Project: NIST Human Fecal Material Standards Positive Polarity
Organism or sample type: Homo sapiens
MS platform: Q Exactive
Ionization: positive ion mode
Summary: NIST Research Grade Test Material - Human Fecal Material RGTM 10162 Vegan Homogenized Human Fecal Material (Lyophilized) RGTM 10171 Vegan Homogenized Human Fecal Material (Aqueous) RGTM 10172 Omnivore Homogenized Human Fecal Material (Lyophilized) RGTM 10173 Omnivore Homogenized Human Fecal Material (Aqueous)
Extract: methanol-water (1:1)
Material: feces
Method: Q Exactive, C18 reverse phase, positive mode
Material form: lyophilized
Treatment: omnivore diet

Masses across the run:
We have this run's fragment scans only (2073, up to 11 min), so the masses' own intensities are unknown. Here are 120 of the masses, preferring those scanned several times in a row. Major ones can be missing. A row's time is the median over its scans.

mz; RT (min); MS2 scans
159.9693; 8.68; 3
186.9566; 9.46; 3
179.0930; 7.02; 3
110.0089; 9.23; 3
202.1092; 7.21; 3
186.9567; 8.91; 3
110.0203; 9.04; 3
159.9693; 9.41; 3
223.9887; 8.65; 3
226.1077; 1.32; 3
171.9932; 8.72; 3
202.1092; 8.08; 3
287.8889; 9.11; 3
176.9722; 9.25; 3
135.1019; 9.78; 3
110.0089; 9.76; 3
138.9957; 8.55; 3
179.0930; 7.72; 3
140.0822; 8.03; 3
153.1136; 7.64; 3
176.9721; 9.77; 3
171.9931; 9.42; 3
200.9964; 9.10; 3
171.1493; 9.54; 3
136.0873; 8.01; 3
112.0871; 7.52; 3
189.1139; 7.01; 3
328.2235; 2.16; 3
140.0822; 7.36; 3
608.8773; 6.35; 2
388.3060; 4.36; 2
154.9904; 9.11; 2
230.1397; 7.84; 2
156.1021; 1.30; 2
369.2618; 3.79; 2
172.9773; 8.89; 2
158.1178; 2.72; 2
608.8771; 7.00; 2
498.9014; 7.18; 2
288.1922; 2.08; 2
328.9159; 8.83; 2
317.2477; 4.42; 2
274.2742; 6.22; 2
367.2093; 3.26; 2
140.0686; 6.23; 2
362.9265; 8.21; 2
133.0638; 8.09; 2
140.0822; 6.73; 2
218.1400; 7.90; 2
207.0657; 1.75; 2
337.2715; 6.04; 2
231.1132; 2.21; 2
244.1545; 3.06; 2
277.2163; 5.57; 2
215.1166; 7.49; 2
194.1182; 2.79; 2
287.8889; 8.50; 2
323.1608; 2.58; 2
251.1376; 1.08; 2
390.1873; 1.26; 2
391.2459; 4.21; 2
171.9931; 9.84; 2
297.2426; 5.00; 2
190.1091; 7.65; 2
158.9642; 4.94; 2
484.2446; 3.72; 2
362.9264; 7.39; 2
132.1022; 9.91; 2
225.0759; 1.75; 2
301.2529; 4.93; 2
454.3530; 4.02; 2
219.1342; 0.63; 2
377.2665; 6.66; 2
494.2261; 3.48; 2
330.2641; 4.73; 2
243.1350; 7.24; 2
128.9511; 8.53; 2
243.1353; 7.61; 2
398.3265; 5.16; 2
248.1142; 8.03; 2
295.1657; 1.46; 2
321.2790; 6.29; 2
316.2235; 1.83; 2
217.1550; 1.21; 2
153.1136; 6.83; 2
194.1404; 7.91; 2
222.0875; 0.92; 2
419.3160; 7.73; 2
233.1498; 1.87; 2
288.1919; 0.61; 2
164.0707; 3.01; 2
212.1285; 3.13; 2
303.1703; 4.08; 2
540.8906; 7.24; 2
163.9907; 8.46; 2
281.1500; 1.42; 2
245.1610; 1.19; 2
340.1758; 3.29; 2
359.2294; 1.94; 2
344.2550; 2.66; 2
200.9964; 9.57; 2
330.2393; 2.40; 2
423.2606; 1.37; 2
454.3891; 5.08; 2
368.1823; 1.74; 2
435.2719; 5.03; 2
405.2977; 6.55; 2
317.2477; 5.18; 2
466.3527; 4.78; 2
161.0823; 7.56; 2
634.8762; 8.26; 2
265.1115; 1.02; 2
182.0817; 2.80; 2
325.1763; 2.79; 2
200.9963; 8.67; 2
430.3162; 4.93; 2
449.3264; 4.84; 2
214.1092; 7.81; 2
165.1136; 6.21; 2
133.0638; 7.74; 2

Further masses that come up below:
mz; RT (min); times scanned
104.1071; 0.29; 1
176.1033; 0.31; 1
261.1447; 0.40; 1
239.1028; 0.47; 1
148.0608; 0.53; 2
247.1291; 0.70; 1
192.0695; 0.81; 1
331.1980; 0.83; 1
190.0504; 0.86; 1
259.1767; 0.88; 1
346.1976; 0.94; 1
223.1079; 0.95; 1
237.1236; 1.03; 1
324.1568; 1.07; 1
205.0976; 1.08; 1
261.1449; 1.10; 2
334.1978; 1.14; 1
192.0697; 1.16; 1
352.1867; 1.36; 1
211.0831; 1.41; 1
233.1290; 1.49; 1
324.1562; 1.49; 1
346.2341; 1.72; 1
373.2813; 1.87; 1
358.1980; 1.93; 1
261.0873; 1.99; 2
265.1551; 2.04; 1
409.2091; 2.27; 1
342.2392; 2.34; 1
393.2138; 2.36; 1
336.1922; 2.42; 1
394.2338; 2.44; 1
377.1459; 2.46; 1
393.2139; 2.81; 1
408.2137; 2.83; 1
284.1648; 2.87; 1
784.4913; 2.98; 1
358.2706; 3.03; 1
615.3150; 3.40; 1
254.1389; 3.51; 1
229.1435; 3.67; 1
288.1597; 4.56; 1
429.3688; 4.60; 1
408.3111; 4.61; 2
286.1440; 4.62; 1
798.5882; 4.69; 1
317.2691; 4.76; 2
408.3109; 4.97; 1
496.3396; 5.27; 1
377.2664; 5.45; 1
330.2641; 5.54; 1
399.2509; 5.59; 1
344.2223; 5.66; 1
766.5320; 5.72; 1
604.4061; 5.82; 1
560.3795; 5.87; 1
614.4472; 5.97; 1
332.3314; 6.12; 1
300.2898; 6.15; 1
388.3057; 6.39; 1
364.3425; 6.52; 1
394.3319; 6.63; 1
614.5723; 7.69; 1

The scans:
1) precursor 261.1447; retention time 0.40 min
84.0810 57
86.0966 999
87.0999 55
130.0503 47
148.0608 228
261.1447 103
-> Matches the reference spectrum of Leu-Glu. Formula C11H20N2O5, ion [M+H]+, structure CC(C)CC(N)C(=O)NC(CCC(=O)O)C(=O)O. Ambiguous: Isoleucylglutamate (CCC(C)C(N)C(=O)NC(CCC(=O)O)C(=O)O) fits too.
Peak assignments:
  261.1447 precursor
  148.0608 C5H10NO4+
  130.0503 C5H8NO3+
  86.0966 C5H12N+
  84.0810 C5H10N+

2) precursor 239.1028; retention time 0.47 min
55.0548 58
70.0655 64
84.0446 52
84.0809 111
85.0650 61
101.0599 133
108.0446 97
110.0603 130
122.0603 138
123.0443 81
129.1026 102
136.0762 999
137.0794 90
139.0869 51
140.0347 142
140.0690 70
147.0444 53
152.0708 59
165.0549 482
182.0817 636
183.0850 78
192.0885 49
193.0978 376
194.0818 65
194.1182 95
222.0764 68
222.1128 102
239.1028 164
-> C11H14N2O4, [M+H]+: Gly-Tyr or an isomer (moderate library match). NCC(=O)NC(Cc1ccc(O)cc1)C(=O)O.
Peak assignments:
  239.1028 precursor
  222.0764 C11H12NO4+
  194.0818 C10H12NO3+
  193.0978 C10H13N2O2+
  182.0817 C9H12NO3+
  165.0549 C9H9O3+
  147.0444 C9H7O2+
  140.0347 C6H6NO3+
  136.0762 C8H10NO+
  123.0443 C7H7O2+
  84.0809 C5H10N+
  70.0655 C4H8N+

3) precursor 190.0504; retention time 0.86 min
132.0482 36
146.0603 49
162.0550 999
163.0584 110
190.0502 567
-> [M+H]+ of C10H7NO3, probably Kynurenic acid, O=C(O)c1cc(=O)c2ccccc2[nH]1. (p = 0.78).
Peak assignments:
  190.0502 precursor
  162.0550 C9H8NO2+
  146.0603 C9H8NO+
Ranked candidates for C10H7NO3 [M+H]+:
  0.78 Kynurenic acid, O=C(O)c1cc(=O)c2ccccc2[nH]1
  0.22 other

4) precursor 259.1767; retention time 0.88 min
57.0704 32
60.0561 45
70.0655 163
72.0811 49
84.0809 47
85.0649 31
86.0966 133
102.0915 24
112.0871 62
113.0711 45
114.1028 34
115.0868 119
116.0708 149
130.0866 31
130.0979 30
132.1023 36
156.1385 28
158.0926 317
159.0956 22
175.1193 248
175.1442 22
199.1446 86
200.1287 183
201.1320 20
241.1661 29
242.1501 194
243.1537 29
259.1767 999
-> [M+H]+, C11H22N4O3, C(=O)(O)C(CCCNC(=N)N)NC(=O)CCCC, Arg-C5:0 [level 2] Stereochemistry is not determined.
Peak assignments:
  259.1767 precursor
  242.1501 C11H20N3O3+
  241.1661 C11H21N4O2+
  200.1287 C10H18NO3+ from *CCCC(NC(=O)CCCC)C(=O)O
  199.1446 C10H19N2O2+
  175.1193 C6H15N4O2+ from *NC(CCCNC(=N)N)C(=O)O
  158.0926 C6H12N3O2+ from *C(CCCNC(=N)N)C(=O)O
  156.1385 C9H18NO+
  130.0979 C5H12N3O+
  116.0708 C5H10NO2+
  115.0868 C5H11N2O+
  114.1028 C5H12N3+
  113.0711 C5H9N2O+
  112.0871 C5H10N3+
  102.0915 C5H12NO+ from *NC(=O)CCCC
  86.0966 C5H12N+
  85.0649 C5H9O+ from *C(=O)CCCC
  72.0811 C4H10N+
  70.0655 C4H8N+
  57.0704 C4H9+ from *CCCC

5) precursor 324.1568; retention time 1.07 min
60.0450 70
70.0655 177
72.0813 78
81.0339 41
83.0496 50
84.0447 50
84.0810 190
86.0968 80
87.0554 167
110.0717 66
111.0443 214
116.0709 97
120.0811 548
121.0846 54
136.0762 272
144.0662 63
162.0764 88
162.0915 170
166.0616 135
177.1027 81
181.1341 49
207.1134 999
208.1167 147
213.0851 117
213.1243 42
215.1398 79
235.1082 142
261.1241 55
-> [M+H]+ of C15H21N3O5; a weak lead is Ser-Phe-Ala, CC(NC(=O)C(Cc1ccccc1)NC(=O)C(N)CO)C(=O)O or something close to it. (p = 0.52).
Peak assignments:
  261.1241 C14H17N2O3+
  235.1082 C12H15N2O3+
  215.1398 C10H19N2O3+
  213.1243 C10H17N2O3+
  207.1134 C11H15N2O2+
  181.1341 C10H17N2O+
  177.1027 C10H13N2O+
  166.0616 C7H8N3O2+
  162.0915 C10H12NO+
  162.0764 C6H12NO4+
  144.0662 C6H10NO3+
  136.0762 C8H10NO+
  120.0811 C8H10N+
  116.0709 C5H10NO2+
  111.0443 C6H7O2+
  110.0717 C5H8N3+
  87.0554 C3H7N2O+
  86.0968 C5H12N+
  84.0810 C5H10N+
  84.0447 C4H6NO+
  83.0496 C5H7O+
  81.0339 C5H5O+
  72.0813 C4H10N+
  70.0655 C4H8N+
  60.0450 C2H6NO+
Ranked candidates for C15H21N3O5 [M+H]+:
  0.38 Ser-Phe-Ala, CC(NC(=O)C(Cc1ccccc1)NC(=O)C(N)CO)C(=O)O
  0.62 other

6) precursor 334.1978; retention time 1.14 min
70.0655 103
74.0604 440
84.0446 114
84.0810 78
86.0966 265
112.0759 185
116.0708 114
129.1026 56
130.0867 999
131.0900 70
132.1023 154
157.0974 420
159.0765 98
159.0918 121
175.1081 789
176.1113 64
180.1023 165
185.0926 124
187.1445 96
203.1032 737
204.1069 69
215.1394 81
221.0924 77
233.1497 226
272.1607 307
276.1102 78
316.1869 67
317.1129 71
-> [M+H]+ of C14H27N3O6; a weak lead is Thr-Thr-Leu, CC(C)CC(NC(=O)C(NC(=O)C(N)C(C)O)C(C)O)C(=O)O or something close to it. (p = 0.51).
Peak assignments:
  316.1869 C14H26N3O5+
  272.1607 C12H22N3O4+
  233.1497 C10H21N2O4+
  221.0924 C11H13N2O3+
  215.1394 C10H19N2O3+
  203.1032 C8H15N2O4+
  187.1445 C9H19N2O2+
  185.0926 C8H13N2O3+
  180.1023 C10H14NO2+
  175.1081 C7H15N2O3+
  159.0918 C10H11N2+
  159.0765 C6H11N2O3+
  157.0974 C7H13N2O2+
  132.1023 C6H14NO2+
  130.0867 C6H12NO2+
  129.1026 C6H13N2O+
  116.0708 C5H10NO2+
  112.0759 C6H10NO+
  86.0966 C5H12N+
  84.0810 C5H10N+
  84.0446 C4H6NO+
  74.0604 C3H8NO+
  70.0655 C4H8N+
Ranked candidates for C14H27N3O6 [M+H]+:
  0.15 Thr-Thr-Leu, CC(C)CC(NC(=O)C(NC(=O)C(N)C(C)O)C(C)O)C(=O)O
  0.11 Thr-Thr-Ile, CCC(C)C(NC(=O)C(NC(=O)C(N)C(C)O)C(C)O)C(=O)O
  0.74 other

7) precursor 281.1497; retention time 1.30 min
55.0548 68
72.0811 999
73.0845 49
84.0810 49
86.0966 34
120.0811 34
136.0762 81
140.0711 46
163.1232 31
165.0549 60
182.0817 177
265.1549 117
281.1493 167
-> Level 3: C14H20N2O4 | [M+H]+ | Val-Tyr or isomer | c1cc(CC(NC(=O)C(N)C(C)C)C(=O)O)ccc1O.
Peak assignments:
  281.1493 precursor
  182.0817 C9H12NO3+
  165.0549 C9H9O3+
  136.0762 C8H10NO+
  72.0811 C4H10N+
  55.0548 C4H7+

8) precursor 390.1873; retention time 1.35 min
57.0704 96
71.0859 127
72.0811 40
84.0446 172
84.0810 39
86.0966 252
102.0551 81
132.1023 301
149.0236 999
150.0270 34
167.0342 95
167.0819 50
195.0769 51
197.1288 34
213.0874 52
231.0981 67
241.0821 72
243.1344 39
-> [M+H]+ of C16H27N3O8; a weak lead is Glu-Glu-Ile, CCC(C)C(NC(=O)C(CCC(=O)O)NC(=O)C(N)CCC(=O)O)C(=O)O or something close to it. (p = 0.51).
Peak assignments:
  241.0821 C10H13N2O5+
  231.0981 C9H15N2O5+
  213.0874 C9H13N2O4+
  195.0769 C9H11N2O3+
  167.0819 C8H11N2O2+
  167.0342 C8H7O4+
  149.0236 C8H5O3+
  132.1023 C6H14NO2+
  102.0551 C4H8NO2+
  86.0966 C5H12N+
  84.0446 C4H6NO+
  72.0811 C4H10N+
  71.0859 C5H11+
  57.0704 C4H9+

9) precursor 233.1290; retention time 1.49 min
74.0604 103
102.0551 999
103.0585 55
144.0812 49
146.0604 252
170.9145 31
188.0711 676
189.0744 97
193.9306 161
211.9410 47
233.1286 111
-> [M+H]+ of C13H16N2O2, probably 2-(dimethylamino)-3-(1H-indol-3-yl)propanoic acid, CN(C)C(Cc1c[nH]c2ccccc12)C(=O)O. (p = 0.71).
Peak assignments:
  233.1286 precursor
  188.0711 C11H10NO2+
  146.0604 C9H8NO+
  144.0812 C10H10N+
  102.0551 C4H8NO2+ from *C(C(=O)O)N(C)C
  74.0604 C3H8NO+
Ranked candidates for C13H16N2O2 [M+H]+:
  0.71 2-(dimethylamino)-3-(1H-indol-3-yl)propanoic acid, CN(C)C(Cc1c[nH]c2ccccc12)C(=O)O
  0.29 other

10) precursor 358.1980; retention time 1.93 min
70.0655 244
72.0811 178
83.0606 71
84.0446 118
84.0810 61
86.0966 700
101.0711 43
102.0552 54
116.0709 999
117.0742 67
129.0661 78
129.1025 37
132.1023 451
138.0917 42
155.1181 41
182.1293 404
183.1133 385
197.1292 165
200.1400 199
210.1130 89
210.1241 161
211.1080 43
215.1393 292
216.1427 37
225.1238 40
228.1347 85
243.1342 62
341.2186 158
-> [M+H]+ of C16H27N3O6; a weak lead is Glu-Leu-Pro, CC(C)CC(NC(=O)C(N)CCC(=O)O)C(=O)N1CCCC1C(=O)O or something close to it. (p = 0.52). Likely class: Carboxylic acids and derivatives.
Peak assignments:
  243.1342 C11H19N2O4+
  228.1347 C10H18N3O3+
  215.1393 C10H19N2O3+
  211.1080 C10H15N2O3+
  210.1241 C10H16N3O2+
  210.1130 C11H16NO3+
  200.1400 C9H18N3O2+
  197.1292 C10H17N2O2+
  183.1133 C9H15N2O2+
  182.1293 C9H16N3O+
  155.1181 C8H15N2O+
  138.0917 C8H12NO+
  132.1023 C6H14NO2+
  129.0661 C5H9N2O2+
  116.0709 C5H10NO2+
  102.0552 C4H8NO2+
  101.0711 C4H9N2O+
  86.0966 C5H12N+
  84.0810 C5H10N+
  84.0446 C4H6NO+
  83.0606 C4H7N2+
  72.0811 C4H10N+
  70.0655 C4H8N+
Ranked candidates for C16H27N3O6 [M+H]+:
  0.40 Glu-Leu-Pro, CC(C)CC(NC(=O)C(N)CCC(=O)O)C(=O)N1CCCC1C(=O)O
  0.05 Glu-Ile-Pro, CCC(C)C(NC(=O)C(N)CCC(=O)O)C(=O)N1CCCC1C(=O)O
  0.55 other

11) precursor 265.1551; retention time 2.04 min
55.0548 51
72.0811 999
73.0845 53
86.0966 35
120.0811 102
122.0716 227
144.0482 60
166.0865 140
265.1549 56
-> Level 2: Valylphenylalanine | C14H20N2O3 | [M+H]+ | CC(C)C(N)C(=O)NC(Cc1ccccc1)C(=O)O No standard was run, so an isomer is possible.
Peak assignments:
  265.1549 precursor
  166.0865 C9H12NO2+ from *NC(Cc1ccccc1)C(=O)O
  120.0811 C8H10N+ phenylalanine immonium
  86.0966 C5H12N+
  72.0811 C4H10N+ valine immonium
  55.0548 C4H7+

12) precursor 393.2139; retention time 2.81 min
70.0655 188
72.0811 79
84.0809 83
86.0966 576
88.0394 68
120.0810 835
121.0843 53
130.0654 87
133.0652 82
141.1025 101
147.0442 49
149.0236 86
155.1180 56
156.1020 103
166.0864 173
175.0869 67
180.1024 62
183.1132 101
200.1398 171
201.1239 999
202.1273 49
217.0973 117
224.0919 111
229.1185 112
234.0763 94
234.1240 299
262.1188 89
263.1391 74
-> [M+H]+ of C19H28N4O5; a weak lead is Asn-Ile-Phe, CCC(C)C(NC(=O)C(N)CC(N)=O)C(=O)NC(Cc1ccccc1)C(=O)O or something close to it. (p = 0.51). Likely class: Polypeptides.
Peak assignments:
  263.1391 C14H19N2O3+
  262.1188 C13H16N3O3+
  234.1240 C12H16N3O2+
  234.0763 C12H12NO4+
  229.1185 C10H17N2O4+
  224.0919 C11H14NO4+
  217.0973 C12H13N2O2+
  201.1239 C9H17N2O3+
  200.1398 C9H18N3O2+
  183.1132 C9H15N2O2+
  180.1024 C10H14NO2+
  175.0869 C10H11N2O+
  166.0864 C9H12NO2+
  156.1020 C8H14NO2+
  155.1180 C8H15N2O+
  149.0236 C8H5O3+
  147.0442 C9H7O2+
  141.1025 C7H13N2O+
  133.0652 C9H9O+
  130.0654 C9H8N+
  120.0810 C8H10N+
  88.0394 C3H6NO2+
  86.0966 C5H12N+
  84.0809 C5H10N+
  72.0811 C4H10N+
  70.0655 C4H8N+

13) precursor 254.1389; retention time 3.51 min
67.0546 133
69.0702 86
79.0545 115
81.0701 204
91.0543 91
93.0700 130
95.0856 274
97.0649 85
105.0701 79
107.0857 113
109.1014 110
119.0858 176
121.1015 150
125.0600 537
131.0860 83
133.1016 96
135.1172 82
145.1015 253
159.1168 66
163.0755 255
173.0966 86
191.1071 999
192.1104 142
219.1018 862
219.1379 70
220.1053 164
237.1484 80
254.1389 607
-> Tentatively Ibuprofen carboxy acid, CC(Cc1ccc(C(C)C(=O)O)cc1)C(=O)O (C13H16O4, [M+NH4]+). (p = 0.62).
Peak assignments:
  254.1389 precursor
  219.1018 C13H15O3+
  191.1071 C12H15O2+
  173.0966 C12H13O+
  163.0755 C10H11O2+
  159.1168 C12H15+
  145.1015 C11H13+
  135.1172 C10H15+
  133.1016 C10H13+
  131.0860 C10H11+
  125.0600 C7H9O2+
  121.1015 C9H13+
  119.0858 C9H11+
  109.1014 C8H13+
  107.0857 C8H11+
  105.0701 C8H9+
  97.0649 C6H9O+
  95.0856 C7H11+
  93.0700 C7H9+
  91.0543 C7H7+
  81.0701 C6H9+
  79.0545 C6H7+
  69.0702 C5H9+
  67.0546 C5H7+
Ranked candidates for C13H16O4 [M+NH4]+:
  0.62 Ibuprofen carboxy acid, CC(Cc1ccc(C(C)C(=O)O)cc1)C(=O)O
  0.38 other

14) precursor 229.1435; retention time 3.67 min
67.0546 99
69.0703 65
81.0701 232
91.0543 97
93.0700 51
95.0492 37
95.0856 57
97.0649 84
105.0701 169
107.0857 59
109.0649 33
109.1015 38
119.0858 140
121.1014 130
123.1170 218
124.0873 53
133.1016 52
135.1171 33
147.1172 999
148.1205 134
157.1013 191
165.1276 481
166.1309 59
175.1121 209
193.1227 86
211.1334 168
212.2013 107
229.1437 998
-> Probably FA 12:2;O2, C12H20O4, as [M+H]+. (p = 0.75).
Peak assignments:
  229.1437 precursor
  211.1334 C12H19O3+
  193.1227 C12H17O2+
  175.1121 C12H15O+
  165.1276 C11H17O+
  157.1013 C12H13+
  147.1172 C11H15+
  133.1016 C10H13+
  123.1170 C9H15+
  121.1014 C9H13+
  119.0858 C9H11+
  107.0857 C8H11+
  105.0701 C8H9+
  97.0649 C6H9O+
  95.0856 C7H11+
  93.0700 C7H9+
  91.0543 C7H7+
  81.0701 C6H9+
  69.0703 C5H9+
  67.0546 C5H7+

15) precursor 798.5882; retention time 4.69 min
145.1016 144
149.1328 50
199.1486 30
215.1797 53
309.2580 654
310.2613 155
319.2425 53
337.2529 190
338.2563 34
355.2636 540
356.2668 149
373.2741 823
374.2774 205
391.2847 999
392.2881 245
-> Tentatively 12-Ketolithocholic acid, CC(CCC(=O)O)C1CCC2C3CCC4CC(O)CCC4(C)C3CC(=O)C12C (C24H38O4, [2M+NH4]+). Another ion of the same compound would help confirm this. (p = 0.56).
Peak assignments:
  391.2847 C24H39O4+
  373.2741 C24H37O3+
  355.2636 C24H35O2+
  337.2529 C24H33O+
  319.2425 C24H31+
  309.2580 C23H33+
  215.1797 C16H23+
  149.1328 C11H17+
  145.1016 C11H13+

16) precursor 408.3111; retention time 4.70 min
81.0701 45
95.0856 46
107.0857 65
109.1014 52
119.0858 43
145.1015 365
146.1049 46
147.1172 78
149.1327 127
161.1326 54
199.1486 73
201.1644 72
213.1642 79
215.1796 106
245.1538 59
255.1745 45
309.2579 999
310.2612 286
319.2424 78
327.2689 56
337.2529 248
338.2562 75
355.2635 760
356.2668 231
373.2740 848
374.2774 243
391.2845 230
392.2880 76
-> Appears at about the same time as scan 15, and the two masses fit one molecule, C24H38O4, as [2M+NH4]+ there and [M+NH4]+ here. Tentative: 12-Ketolithocholic acid (C24H38O4, [M+NH4]+), CC(CCC(=O)O)C1CCC2C3CCC4CC(O)CCC4(C)C3CC(=O)C12C, or a close isomer.
Peak assignments:
  391.2845 C24H39O4+
  373.2740 C24H37O3+
  355.2635 C24H35O2+
  337.2529 C24H33O+
  309.2579 C23H33+
  215.1796 C16H23+
  213.1642 C16H21+
  201.1644 C15H21+
  199.1486 C15H19+
  161.1326 C12H17+
  149.1327 C11H17+
  147.1172 C11H15+
  145.1015 C11H13+
  119.0858 C9H11+
  109.1014 C8H13+
  107.0857 C8H11+
  95.0856 C7H11+
  81.0701 C6H9+

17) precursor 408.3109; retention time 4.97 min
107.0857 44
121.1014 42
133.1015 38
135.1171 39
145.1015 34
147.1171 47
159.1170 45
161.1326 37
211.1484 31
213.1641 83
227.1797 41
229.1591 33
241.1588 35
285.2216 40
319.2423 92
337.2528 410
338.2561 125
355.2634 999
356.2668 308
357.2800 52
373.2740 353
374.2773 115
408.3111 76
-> [M+NH4]+ of C24H38O4; a weak lead is 7alpha-hydroxy-3-oxo-5beta-cholan-24-oate, CC(CCC(=O)O)C1CCC2C3C(O)CC4CC(=O)CCC4(C)C3CCC12C or something close to it. (p = 0.69).
Peak assignments:
  408.3111 precursor
  373.2740 C24H37O3+
  355.2634 C24H35O2+
  337.2528 C24H33O+
  319.2423 C24H31+
  213.1641 C16H21+
  159.1170 C12H15+
  147.1171 C11H15+
  121.1014 C9H13+
  107.0857 C8H11+
Ranked candidates for C24H38O4 [M+NH4]+:
  0.42 7alpha-hydroxy-3-oxo-5beta-cholan-24-oate, CC(CCC(=O)O)C1CCC2C3C(O)CC4CC(=O)CCC4(C)C3CCC12C
  0.24 12alpha-hydroxy-3-oxo-5beta-cholan-24-oate, CC(CCC(=O)O)C1CCC2C3CCC4CC(=O)CCC4(C)C3CC(O)C12C
  0.06 3beta-Hydroxy-11-oxo-5beta-cholan-24-oic Acid, CC(CCC(=O)O)C1CCC2C3CCC4CC(O)CCC4(C)C3C(=O)CC12C
  0.05 CC(CCC(=O)O)C1CCC2C3CC(=O)C4CC(O)CCC4(C)C3CCC12C
  0.23 other

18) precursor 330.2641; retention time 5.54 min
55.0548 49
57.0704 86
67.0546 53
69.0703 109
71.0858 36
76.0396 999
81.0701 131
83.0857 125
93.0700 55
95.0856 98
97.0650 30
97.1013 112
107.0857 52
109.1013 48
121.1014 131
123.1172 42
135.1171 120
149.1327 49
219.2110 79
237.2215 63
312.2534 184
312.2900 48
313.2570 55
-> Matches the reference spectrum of 3-hydroxyhexadecanoyl glycine. Formula C18H35NO4, ion [M+H]+, structure CCCCCCCCCCCCCC(O)CC(=O)NCC(=O)O. Chain isomers are possible.
Peak assignments:
  312.2534 C18H34NO3+
  237.2215 C16H29O+
  219.2110 C16H27+
  149.1327 C11H17+
  135.1171 C10H15+
  123.1172 C9H15+
  121.1014 C9H13+
  109.1013 C8H13+
  107.0857 C8H11+
  97.1013 C7H13+
  97.0650 C6H9O+
  95.0856 C7H11+
  93.0700 C7H9+
  83.0857 C6H11+
  81.0701 C6H9+
  76.0396 C2H6NO2+
  71.0858 C5H11+
  69.0703 C5H9+
  67.0546 C5H7+
  57.0704 C4H9+
  55.0548 C4H7+

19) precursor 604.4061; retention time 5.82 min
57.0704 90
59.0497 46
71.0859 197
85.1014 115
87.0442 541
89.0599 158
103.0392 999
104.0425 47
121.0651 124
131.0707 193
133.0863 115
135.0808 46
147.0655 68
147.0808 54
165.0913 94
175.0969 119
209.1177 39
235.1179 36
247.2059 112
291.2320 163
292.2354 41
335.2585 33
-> [M+NH4]+ of C31H54O10; a weak lead is CCCCCCCCCc1ccc(OCCOCCOCCOCCOCCOCCOCCOCC(=O)O)cc1 or something close to it. (p = 0.52).
Peak assignments:
  291.2320 C19H31O2+
  247.2059 C17H27O+
  175.0969 C8H15O4+
  165.0913 C10H13O2+
  147.0808 C10H11O+
  147.0655 C6H11O4+
  135.0808 C9H11O+
  133.0863 C6H13O3+
  131.0707 C6H11O3+
  121.0651 C8H9O+
  103.0392 C4H7O3+
  89.0599 C4H9O2+
  87.0442 C4H7O2+
  85.1014 C6H13+
  71.0859 C5H11+
  59.0497 C3H7O+
  57.0704 C4H9+
Ranked candidates for C31H54O10 [M+NH4]+:
  0.39 CCCCCCCCCc1ccc(OCCOCCOCCOCCOCCOCCOCCOCC(=O)O)cc1
  0.05 CCC(C)CCC(CC)c1ccc(OCCOCCOCCOCCOCCOCCOCCOCC(=O)O)cc1
  0.03 CCCCCCC(C)(C)c1ccc(OCCOCCOCCOCCOCCOCCOCCOCC(=O)O)cc1 (in silico)
  0.53 other

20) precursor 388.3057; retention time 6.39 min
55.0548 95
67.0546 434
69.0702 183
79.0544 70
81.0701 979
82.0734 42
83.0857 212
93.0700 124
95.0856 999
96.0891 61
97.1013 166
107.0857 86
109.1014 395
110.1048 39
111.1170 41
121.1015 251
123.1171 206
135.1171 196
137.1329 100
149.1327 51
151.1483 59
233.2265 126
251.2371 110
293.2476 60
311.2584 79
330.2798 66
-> [M+NH4]+ of C21H38O5; a weak lead is 1,4r-diacetoxy-2r-hydroxy-n-heptadeca-16-ene, C=CCCCCCCCCCCCC(CC(O)COC(C)=O)OC(C)=O or something close to it. (p = 0.51).
Peak assignments:
  311.2584 C19H35O3+
  293.2476 C19H33O2+
  251.2371 C17H31O+
  151.1483 C11H19+
  149.1327 C11H17+
  137.1329 C10H17+
  135.1171 C10H15+
  123.1171 C9H15+
  121.1015 C9H13+
  111.1170 C8H15+
  109.1014 C8H13+
  107.0857 C8H11+
  97.1013 C7H13+
  95.0856 C7H11+
  93.0700 C7H9+
  83.0857 C6H11+
  81.0701 C6H9+
  79.0544 C6H7+
  69.0702 C5H9+
  67.0546 C5H7+
  55.0548 C4H7+
Ranked candidates for C21H38O5 [M+NH4]+:
  0.23 1,4r-diacetoxy-2r-hydroxy-n-heptadeca-16-ene, C=CCCCCCCCCCCCC(CC(O)COC(C)=O)OC(C)=O
  0.10 1,2r-diacetoxy-4r-hydroxy-n-heptadeca-16-ene, C=CCCCCCCCCCCCC(O)CC(COC(C)=O)OC(C)=O
  0.06 [(2R,4R)-2-acetyloxy-1-hydroxyheptadec-16-en-4-yl] acetate, C=CCCCCCCCCCCCC(CC(CO)OC(C)=O)OC(C)=O
  0.61 other

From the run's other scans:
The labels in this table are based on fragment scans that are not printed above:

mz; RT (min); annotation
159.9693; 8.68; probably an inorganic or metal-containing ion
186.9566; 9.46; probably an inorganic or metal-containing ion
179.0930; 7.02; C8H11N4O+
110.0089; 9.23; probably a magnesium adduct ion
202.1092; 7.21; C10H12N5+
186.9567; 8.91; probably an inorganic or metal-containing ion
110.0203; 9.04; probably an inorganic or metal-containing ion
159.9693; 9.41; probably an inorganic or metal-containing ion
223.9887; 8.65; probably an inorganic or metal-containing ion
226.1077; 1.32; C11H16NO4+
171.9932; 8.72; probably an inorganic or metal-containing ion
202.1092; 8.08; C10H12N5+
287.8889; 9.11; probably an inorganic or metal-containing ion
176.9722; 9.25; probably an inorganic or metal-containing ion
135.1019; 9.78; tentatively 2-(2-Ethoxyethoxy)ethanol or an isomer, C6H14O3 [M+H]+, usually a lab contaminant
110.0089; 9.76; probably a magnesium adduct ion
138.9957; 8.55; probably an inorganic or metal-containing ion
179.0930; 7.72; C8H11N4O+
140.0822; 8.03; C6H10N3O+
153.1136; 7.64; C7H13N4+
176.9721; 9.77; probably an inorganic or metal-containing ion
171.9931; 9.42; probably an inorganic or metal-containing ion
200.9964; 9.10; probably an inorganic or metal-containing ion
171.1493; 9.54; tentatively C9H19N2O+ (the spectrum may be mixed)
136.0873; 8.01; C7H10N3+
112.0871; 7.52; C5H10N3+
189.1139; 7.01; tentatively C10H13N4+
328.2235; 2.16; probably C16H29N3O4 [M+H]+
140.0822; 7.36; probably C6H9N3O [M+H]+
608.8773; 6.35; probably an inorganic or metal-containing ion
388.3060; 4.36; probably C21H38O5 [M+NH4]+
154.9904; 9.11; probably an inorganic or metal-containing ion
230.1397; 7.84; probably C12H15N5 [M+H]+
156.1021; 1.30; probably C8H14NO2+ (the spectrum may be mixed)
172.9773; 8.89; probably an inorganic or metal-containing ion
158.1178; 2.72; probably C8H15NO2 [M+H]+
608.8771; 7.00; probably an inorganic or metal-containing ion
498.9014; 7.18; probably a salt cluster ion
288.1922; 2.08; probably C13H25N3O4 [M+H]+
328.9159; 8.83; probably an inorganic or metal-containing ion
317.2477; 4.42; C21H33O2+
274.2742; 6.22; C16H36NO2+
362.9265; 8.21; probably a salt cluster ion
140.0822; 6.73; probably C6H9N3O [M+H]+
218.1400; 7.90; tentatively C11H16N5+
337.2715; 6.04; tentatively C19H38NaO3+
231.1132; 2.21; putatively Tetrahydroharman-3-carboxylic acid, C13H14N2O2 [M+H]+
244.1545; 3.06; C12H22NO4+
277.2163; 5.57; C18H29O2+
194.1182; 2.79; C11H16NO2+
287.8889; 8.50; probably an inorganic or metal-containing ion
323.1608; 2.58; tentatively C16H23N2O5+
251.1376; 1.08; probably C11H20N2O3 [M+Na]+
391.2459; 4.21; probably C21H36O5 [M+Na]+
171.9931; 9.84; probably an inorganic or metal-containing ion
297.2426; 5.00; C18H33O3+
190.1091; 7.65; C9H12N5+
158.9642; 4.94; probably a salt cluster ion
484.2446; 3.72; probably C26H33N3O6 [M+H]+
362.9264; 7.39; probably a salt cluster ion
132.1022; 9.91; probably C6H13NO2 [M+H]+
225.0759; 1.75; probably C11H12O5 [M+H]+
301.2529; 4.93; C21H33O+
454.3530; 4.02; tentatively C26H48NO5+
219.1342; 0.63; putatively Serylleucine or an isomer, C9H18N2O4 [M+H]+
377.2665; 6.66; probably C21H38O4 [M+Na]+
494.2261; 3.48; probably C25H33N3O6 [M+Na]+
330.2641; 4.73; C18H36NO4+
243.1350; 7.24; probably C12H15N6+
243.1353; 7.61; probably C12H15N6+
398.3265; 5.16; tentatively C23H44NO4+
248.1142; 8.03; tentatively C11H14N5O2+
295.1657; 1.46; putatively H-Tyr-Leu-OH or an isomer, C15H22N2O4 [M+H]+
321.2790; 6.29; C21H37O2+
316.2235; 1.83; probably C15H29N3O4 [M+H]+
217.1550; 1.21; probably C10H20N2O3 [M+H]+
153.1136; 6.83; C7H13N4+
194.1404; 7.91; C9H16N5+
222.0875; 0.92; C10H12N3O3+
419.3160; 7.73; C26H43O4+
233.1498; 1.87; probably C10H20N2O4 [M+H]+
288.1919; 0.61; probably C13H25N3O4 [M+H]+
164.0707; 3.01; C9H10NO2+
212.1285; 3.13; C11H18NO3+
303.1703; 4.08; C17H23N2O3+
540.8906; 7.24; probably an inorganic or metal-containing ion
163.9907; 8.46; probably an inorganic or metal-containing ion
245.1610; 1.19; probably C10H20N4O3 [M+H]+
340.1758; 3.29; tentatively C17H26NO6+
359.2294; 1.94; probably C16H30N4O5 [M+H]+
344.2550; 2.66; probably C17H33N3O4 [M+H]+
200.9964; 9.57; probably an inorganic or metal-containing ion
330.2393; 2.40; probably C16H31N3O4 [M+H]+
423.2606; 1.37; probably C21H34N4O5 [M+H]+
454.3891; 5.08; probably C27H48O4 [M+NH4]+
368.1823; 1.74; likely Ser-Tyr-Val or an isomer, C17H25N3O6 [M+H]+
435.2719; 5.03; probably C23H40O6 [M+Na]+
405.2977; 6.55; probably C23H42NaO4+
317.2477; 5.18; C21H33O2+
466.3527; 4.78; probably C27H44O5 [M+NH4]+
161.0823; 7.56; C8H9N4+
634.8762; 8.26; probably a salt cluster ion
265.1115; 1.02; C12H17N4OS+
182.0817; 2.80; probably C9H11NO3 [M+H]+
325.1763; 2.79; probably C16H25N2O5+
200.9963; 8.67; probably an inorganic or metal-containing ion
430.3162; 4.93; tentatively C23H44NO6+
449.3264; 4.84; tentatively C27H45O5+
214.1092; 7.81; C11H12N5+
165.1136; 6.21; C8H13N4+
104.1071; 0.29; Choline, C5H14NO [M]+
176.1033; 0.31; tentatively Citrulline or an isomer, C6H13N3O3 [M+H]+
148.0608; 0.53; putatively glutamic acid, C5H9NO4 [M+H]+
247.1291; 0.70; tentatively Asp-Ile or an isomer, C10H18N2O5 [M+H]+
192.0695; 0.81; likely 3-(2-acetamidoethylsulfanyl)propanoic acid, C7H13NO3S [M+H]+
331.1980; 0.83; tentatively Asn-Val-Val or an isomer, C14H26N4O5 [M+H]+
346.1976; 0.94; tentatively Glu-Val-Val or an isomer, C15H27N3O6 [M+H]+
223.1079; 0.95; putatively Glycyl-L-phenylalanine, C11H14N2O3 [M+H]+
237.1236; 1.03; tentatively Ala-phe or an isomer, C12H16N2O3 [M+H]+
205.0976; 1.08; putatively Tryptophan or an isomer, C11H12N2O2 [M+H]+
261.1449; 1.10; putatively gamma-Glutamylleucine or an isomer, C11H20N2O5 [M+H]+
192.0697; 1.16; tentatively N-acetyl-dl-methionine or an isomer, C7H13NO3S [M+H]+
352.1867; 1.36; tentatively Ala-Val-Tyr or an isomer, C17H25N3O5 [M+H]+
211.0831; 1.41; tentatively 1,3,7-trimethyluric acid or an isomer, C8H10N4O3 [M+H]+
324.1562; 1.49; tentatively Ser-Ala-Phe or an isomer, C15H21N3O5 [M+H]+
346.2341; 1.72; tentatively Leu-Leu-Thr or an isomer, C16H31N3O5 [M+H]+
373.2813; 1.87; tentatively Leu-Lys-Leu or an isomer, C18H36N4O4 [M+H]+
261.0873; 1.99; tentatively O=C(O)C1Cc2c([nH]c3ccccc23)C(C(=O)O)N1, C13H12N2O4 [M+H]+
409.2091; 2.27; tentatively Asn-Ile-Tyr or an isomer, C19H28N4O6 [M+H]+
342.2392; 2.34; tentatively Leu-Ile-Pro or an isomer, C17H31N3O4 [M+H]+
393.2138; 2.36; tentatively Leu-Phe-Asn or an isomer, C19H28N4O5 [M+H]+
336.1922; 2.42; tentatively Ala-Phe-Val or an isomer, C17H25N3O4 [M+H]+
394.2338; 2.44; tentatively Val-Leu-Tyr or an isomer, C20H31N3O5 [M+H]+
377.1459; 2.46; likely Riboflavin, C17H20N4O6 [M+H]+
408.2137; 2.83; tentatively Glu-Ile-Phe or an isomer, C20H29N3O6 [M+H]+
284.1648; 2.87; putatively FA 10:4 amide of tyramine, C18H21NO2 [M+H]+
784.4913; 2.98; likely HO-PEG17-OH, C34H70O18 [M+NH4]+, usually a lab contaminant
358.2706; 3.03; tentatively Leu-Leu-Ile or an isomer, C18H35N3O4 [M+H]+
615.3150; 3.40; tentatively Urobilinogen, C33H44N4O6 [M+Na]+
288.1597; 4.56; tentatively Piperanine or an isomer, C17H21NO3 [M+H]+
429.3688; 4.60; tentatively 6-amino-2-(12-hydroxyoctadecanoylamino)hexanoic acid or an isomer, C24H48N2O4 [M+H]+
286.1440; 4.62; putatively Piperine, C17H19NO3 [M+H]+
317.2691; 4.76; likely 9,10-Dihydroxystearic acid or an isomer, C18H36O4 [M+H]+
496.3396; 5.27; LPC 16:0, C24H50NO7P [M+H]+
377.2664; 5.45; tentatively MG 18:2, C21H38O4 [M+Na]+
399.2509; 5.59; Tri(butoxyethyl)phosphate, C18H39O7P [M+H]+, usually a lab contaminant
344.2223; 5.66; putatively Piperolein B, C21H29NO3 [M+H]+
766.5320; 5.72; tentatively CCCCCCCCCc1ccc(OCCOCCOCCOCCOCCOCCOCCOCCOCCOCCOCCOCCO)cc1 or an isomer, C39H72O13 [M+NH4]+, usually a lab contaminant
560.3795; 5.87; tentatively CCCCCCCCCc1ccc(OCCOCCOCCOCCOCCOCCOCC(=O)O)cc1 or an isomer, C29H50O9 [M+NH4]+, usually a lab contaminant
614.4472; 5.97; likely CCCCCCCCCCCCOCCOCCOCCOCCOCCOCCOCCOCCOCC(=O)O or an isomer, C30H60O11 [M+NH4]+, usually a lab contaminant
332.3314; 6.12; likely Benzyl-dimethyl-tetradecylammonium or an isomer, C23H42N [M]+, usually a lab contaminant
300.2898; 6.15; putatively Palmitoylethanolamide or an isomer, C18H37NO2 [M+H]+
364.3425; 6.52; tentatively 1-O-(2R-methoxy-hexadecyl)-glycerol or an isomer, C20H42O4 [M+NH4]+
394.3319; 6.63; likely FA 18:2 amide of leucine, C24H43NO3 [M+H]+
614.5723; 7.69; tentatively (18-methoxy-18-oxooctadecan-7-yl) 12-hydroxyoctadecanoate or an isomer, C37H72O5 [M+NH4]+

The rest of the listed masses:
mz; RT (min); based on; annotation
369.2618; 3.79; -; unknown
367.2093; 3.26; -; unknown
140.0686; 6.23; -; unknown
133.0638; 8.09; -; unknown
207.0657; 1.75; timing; probably [M+H-H2O]+ of the molecule that gives 225.0759 (C11H12O5)
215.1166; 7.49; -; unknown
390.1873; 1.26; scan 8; tentatively Glu-Glu-Ile or an isomer, C16H27N3O8 [M+H]+
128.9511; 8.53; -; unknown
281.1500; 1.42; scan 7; tentatively Val-Tyr or an isomer, C14H20N2O4 [M+H]+
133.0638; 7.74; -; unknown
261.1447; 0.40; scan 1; putatively Leu-Glu or an isomer, C11H20N2O5 [M+H]+
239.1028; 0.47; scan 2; tentatively Gly-Tyr or an isomer, C11H14N2O4 [M+H]+
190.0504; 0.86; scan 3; likely Kynurenic acid, C10H7NO3 [M+H]+
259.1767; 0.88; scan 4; putatively Arg-C5:0, C11H22N4O3 [M+H]+
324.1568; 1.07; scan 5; tentatively Ser-Phe-Ala or an isomer, C15H21N3O5 [M+H]+
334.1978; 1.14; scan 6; tentatively Thr-Thr-Leu or an isomer, C14H27N3O6 [M+H]+
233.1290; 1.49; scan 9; likely 2-(dimethylamino)-3-(1H-indol-3-yl)propanoic acid, C13H16N2O2 [M+H]+
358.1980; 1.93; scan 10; tentatively Glu-Leu-Pro or an isomer, C16H27N3O6 [M+H]+
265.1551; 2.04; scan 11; putatively Valylphenylalanine, C14H20N2O3 [M+H]+
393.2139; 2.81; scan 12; tentatively Asn-Ile-Phe or an isomer, C19H28N4O5 [M+H]+
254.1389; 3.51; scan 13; tentatively Ibuprofen carboxy acid, C13H16O4 [M+NH4]+
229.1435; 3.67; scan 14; likely FA 12:2;O2, C12H20O4 [M+H]+
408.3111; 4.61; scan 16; tentatively 12-Ketolithocholic acid or an isomer, C24H38O4 [M+NH4]+
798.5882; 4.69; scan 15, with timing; probably [2M+NH4]+ of the molecule that gives 408.3111 (tentatively 12-Ketolithocholic acid or an isomer)
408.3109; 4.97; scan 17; tentatively 7alpha-hydroxy-3-oxo-5beta-cholan-24-oate or an isomer, C24H38O4 [M+NH4]+
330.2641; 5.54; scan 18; putatively 3-hydroxyhexadecanoyl glycine or an isomer, C18H35NO4 [M+H]+
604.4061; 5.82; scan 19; tentatively CCCCCCCCCc1ccc(OCCOCCOCCOCCOCCOCCOCCOCC(=O)O)cc1 or an isomer, C31H54O10 [M+NH4]+, usually a lab contaminant
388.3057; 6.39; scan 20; tentatively 1,4r-diacetoxy-2r-hydroxy-n-heptadeca-16-ene or an isomer, C21H38O5 [M+NH4]+

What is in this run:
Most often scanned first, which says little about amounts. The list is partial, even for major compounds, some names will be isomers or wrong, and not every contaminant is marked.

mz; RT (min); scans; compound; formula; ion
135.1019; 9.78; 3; tentatively 2-(2-Ethoxyethoxy)ethanol or an isomer, usually a lab contaminant; C6H14O3; [M+H]+
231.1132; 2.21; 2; putatively Tetrahydroharman-3-carboxylic acid; C13H14N2O2; [M+H]+
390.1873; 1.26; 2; tentatively Glu-Glu-Ile or an isomer; C16H27N3O8; [M+H]+
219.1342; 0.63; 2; putatively Serylleucine or an isomer; C9H18N2O4; [M+H]+
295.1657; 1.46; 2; putatively H-Tyr-Leu-OH or an isomer; C15H22N2O4; [M+H]+
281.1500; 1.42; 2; tentatively Val-Tyr or an isomer; C14H20N2O4; [M+H]+
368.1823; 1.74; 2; likely Ser-Tyr-Val or an isomer; C17H25N3O6; [M+H]+
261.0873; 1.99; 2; tentatively O=C(O)C1Cc2c([nH]c3ccccc23)C(C(=O)O)N1; C13H12N2O4; [M+H]+
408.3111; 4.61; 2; tentatively 12-Ketolithocholic acid or an isomer; C24H38O4; [M+NH4]+
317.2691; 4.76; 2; likely 9,10-Dihydroxystearic acid or an isomer; C18H36O4; [M+H]+
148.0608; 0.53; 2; putatively glutamic acid; C5H9NO4; [M+H]+
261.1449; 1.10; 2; putatively gamma-Glutamylleucine or an isomer; C11H20N2O5; [M+H]+
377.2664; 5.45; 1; tentatively MG 18:2; C21H38O4; [M+Na]+
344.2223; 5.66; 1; putatively Piperolein B; C21H29NO3; [M+H]+
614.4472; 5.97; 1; likely CCCCCCCCCCCCOCCOCCOCCOCCOCCOCCOCCOCCOCC(=O)O or an isomer, usually a lab contaminant; C30H60O11; [M+NH4]+
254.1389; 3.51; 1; tentatively Ibuprofen carboxy acid; C13H16O4; [M+NH4]+
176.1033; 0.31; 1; tentatively Citrulline or an isomer; C6H13N3O3; [M+H]+
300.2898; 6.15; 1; putatively Palmitoylethanolamide or an isomer; C18H37NO2; [M+H]+
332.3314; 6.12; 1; likely Benzyl-dimethyl-tetradecylammonium or an isomer, usually a lab contaminant; C23H42N; [M]+
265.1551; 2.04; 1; putatively Valylphenylalanine; C14H20N2O3; [M+H]+
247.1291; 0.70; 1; tentatively Asp-Ile or an isomer; C10H18N2O5; [M+H]+
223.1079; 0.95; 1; putatively Glycyl-L-phenylalanine; C11H14N2O3; [M+H]+
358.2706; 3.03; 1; tentatively Leu-Leu-Ile or an isomer; C18H35N3O4; [M+H]+
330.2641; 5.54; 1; putatively 3-hydroxyhexadecanoyl glycine or an isomer; C18H35NO4; [M+H]+
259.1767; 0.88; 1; putatively Arg-C5:0; C11H22N4O3; [M+H]+
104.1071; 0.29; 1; Choline; C5H14NO; [M]+
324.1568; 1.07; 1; tentatively Ser-Phe-Ala or an isomer; C15H21N3O5; [M+H]+
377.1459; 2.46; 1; likely Riboflavin; C17H20N4O6; [M+H]+
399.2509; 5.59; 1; Tri(butoxyethyl)phosphate, usually a lab contaminant; C18H39O7P; [M+H]+
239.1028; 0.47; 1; tentatively Gly-Tyr or an isomer; C11H14N2O4; [M+H]+
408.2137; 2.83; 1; tentatively Glu-Ile-Phe or an isomer; C20H29N3O6; [M+H]+
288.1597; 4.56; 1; tentatively Piperanine or an isomer; C17H21NO3; [M+H]+
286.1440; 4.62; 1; putatively Piperine; C17H19NO3; [M+H]+
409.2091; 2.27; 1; tentatively Asn-Ile-Tyr or an isomer; C19H28N4O6; [M+H]+
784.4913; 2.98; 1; likely HO-PEG17-OH, usually a lab contaminant; C34H70O18; [M+NH4]+
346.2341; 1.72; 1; tentatively Leu-Leu-Thr or an isomer; C16H31N3O5; [M+H]+
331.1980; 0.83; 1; tentatively Asn-Val-Val or an isomer; C14H26N4O5; [M+H]+
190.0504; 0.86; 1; likely Kynurenic acid; C10H7NO3; [M+H]+
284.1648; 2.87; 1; putatively FA 10:4 amide of tyramine; C18H21NO2; [M+H]+
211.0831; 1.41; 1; tentatively 1,3,7-trimethyluric acid or an isomer; C8H10N4O3; [M+H]+
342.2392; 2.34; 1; tentatively Leu-Ile-Pro or an isomer; C17H31N3O4; [M+H]+
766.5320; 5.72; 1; tentatively CCCCCCCCCc1ccc(OCCOCCOCCOCCOCCOCCOCCOCCOCCOCCOCCOCCO)cc1 or an isomer, usually a lab contaminant; C39H72O13; [M+NH4]+
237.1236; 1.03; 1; tentatively Ala-phe or an isomer; C12H16N2O3; [M+H]+
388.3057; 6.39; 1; tentatively 1,4r-diacetoxy-2r-hydroxy-n-heptadeca-16-ene or an isomer; C21H38O5; [M+NH4]+
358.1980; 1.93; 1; tentatively Glu-Leu-Pro or an isomer; C16H27N3O6; [M+H]+
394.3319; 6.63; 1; likely FA 18:2 amide of leucine; C24H43NO3; [M+H]+
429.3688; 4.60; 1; tentatively 6-amino-2-(12-hydroxyoctadecanoylamino)hexanoic acid or an isomer; C24H48N2O4; [M+H]+
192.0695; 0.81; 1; likely 3-(2-acetamidoethylsulfanyl)propanoic acid; C7H13NO3S; [M+H]+
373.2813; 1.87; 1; tentatively Leu-Lys-Leu or an isomer; C18H36N4O4; [M+H]+
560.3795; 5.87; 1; tentatively CCCCCCCCCc1ccc(OCCOCCOCCOCCOCCOCCOCC(=O)O)cc1 or an isomer, usually a lab contaminant; C29H50O9; [M+NH4]+
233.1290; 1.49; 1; likely 2-(dimethylamino)-3-(1H-indol-3-yl)propanoic acid; C13H16N2O2; [M+H]+
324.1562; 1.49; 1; tentatively Ser-Ala-Phe or an isomer; C15H21N3O5; [M+H]+
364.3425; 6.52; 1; tentatively 1-O-(2R-methoxy-hexadecyl)-glycerol or an isomer; C20H42O4; [M+NH4]+
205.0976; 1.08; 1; putatively Tryptophan or an isomer; C11H12N2O2; [M+H]+
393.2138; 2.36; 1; tentatively Leu-Phe-Asn or an isomer; C19H28N4O5; [M+H]+
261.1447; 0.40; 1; putatively Leu-Glu or an isomer; C11H20N2O5; [M+H]+
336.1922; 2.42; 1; tentatively Ala-Phe-Val or an isomer; C17H25N3O4; [M+H]+
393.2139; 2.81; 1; tentatively Asn-Ile-Phe or an isomer; C19H28N4O5; [M+H]+
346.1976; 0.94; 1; tentatively Glu-Val-Val or an isomer; C15H27N3O6; [M+H]+
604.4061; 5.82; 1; tentatively CCCCCCCCCc1ccc(OCCOCCOCCOCCOCCOCCOCCOCC(=O)O)cc1 or an isomer, usually a lab contaminant; C31H54O10; [M+NH4]+
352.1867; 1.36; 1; tentatively Ala-Val-Tyr or an isomer; C17H25N3O5; [M+H]+
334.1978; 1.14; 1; tentatively Thr-Thr-Leu or an isomer; C14H27N3O6; [M+H]+
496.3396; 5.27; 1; LPC 16:0; C24H50NO7P; [M+H]+
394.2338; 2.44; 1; tentatively Val-Leu-Tyr or an isomer; C20H31N3O5; [M+H]+
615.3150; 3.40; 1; tentatively Urobilinogen; C33H44N4O6; [M+Na]+
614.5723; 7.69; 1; tentatively (18-methoxy-18-oxooctadecan-7-yl) 12-hydroxyoctadecanoate or an isomer; C37H72O5; [M+NH4]+
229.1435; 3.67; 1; likely FA 12:2;O2; C12H20O4; [M+H]+
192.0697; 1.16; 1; tentatively N-acetyl-dl-methionine or an isomer; C7H13NO3S; [M+H]+
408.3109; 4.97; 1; tentatively 7alpha-hydroxy-3-oxo-5beta-cholan-24-oate or an isomer; C24H38O4; [M+NH4]+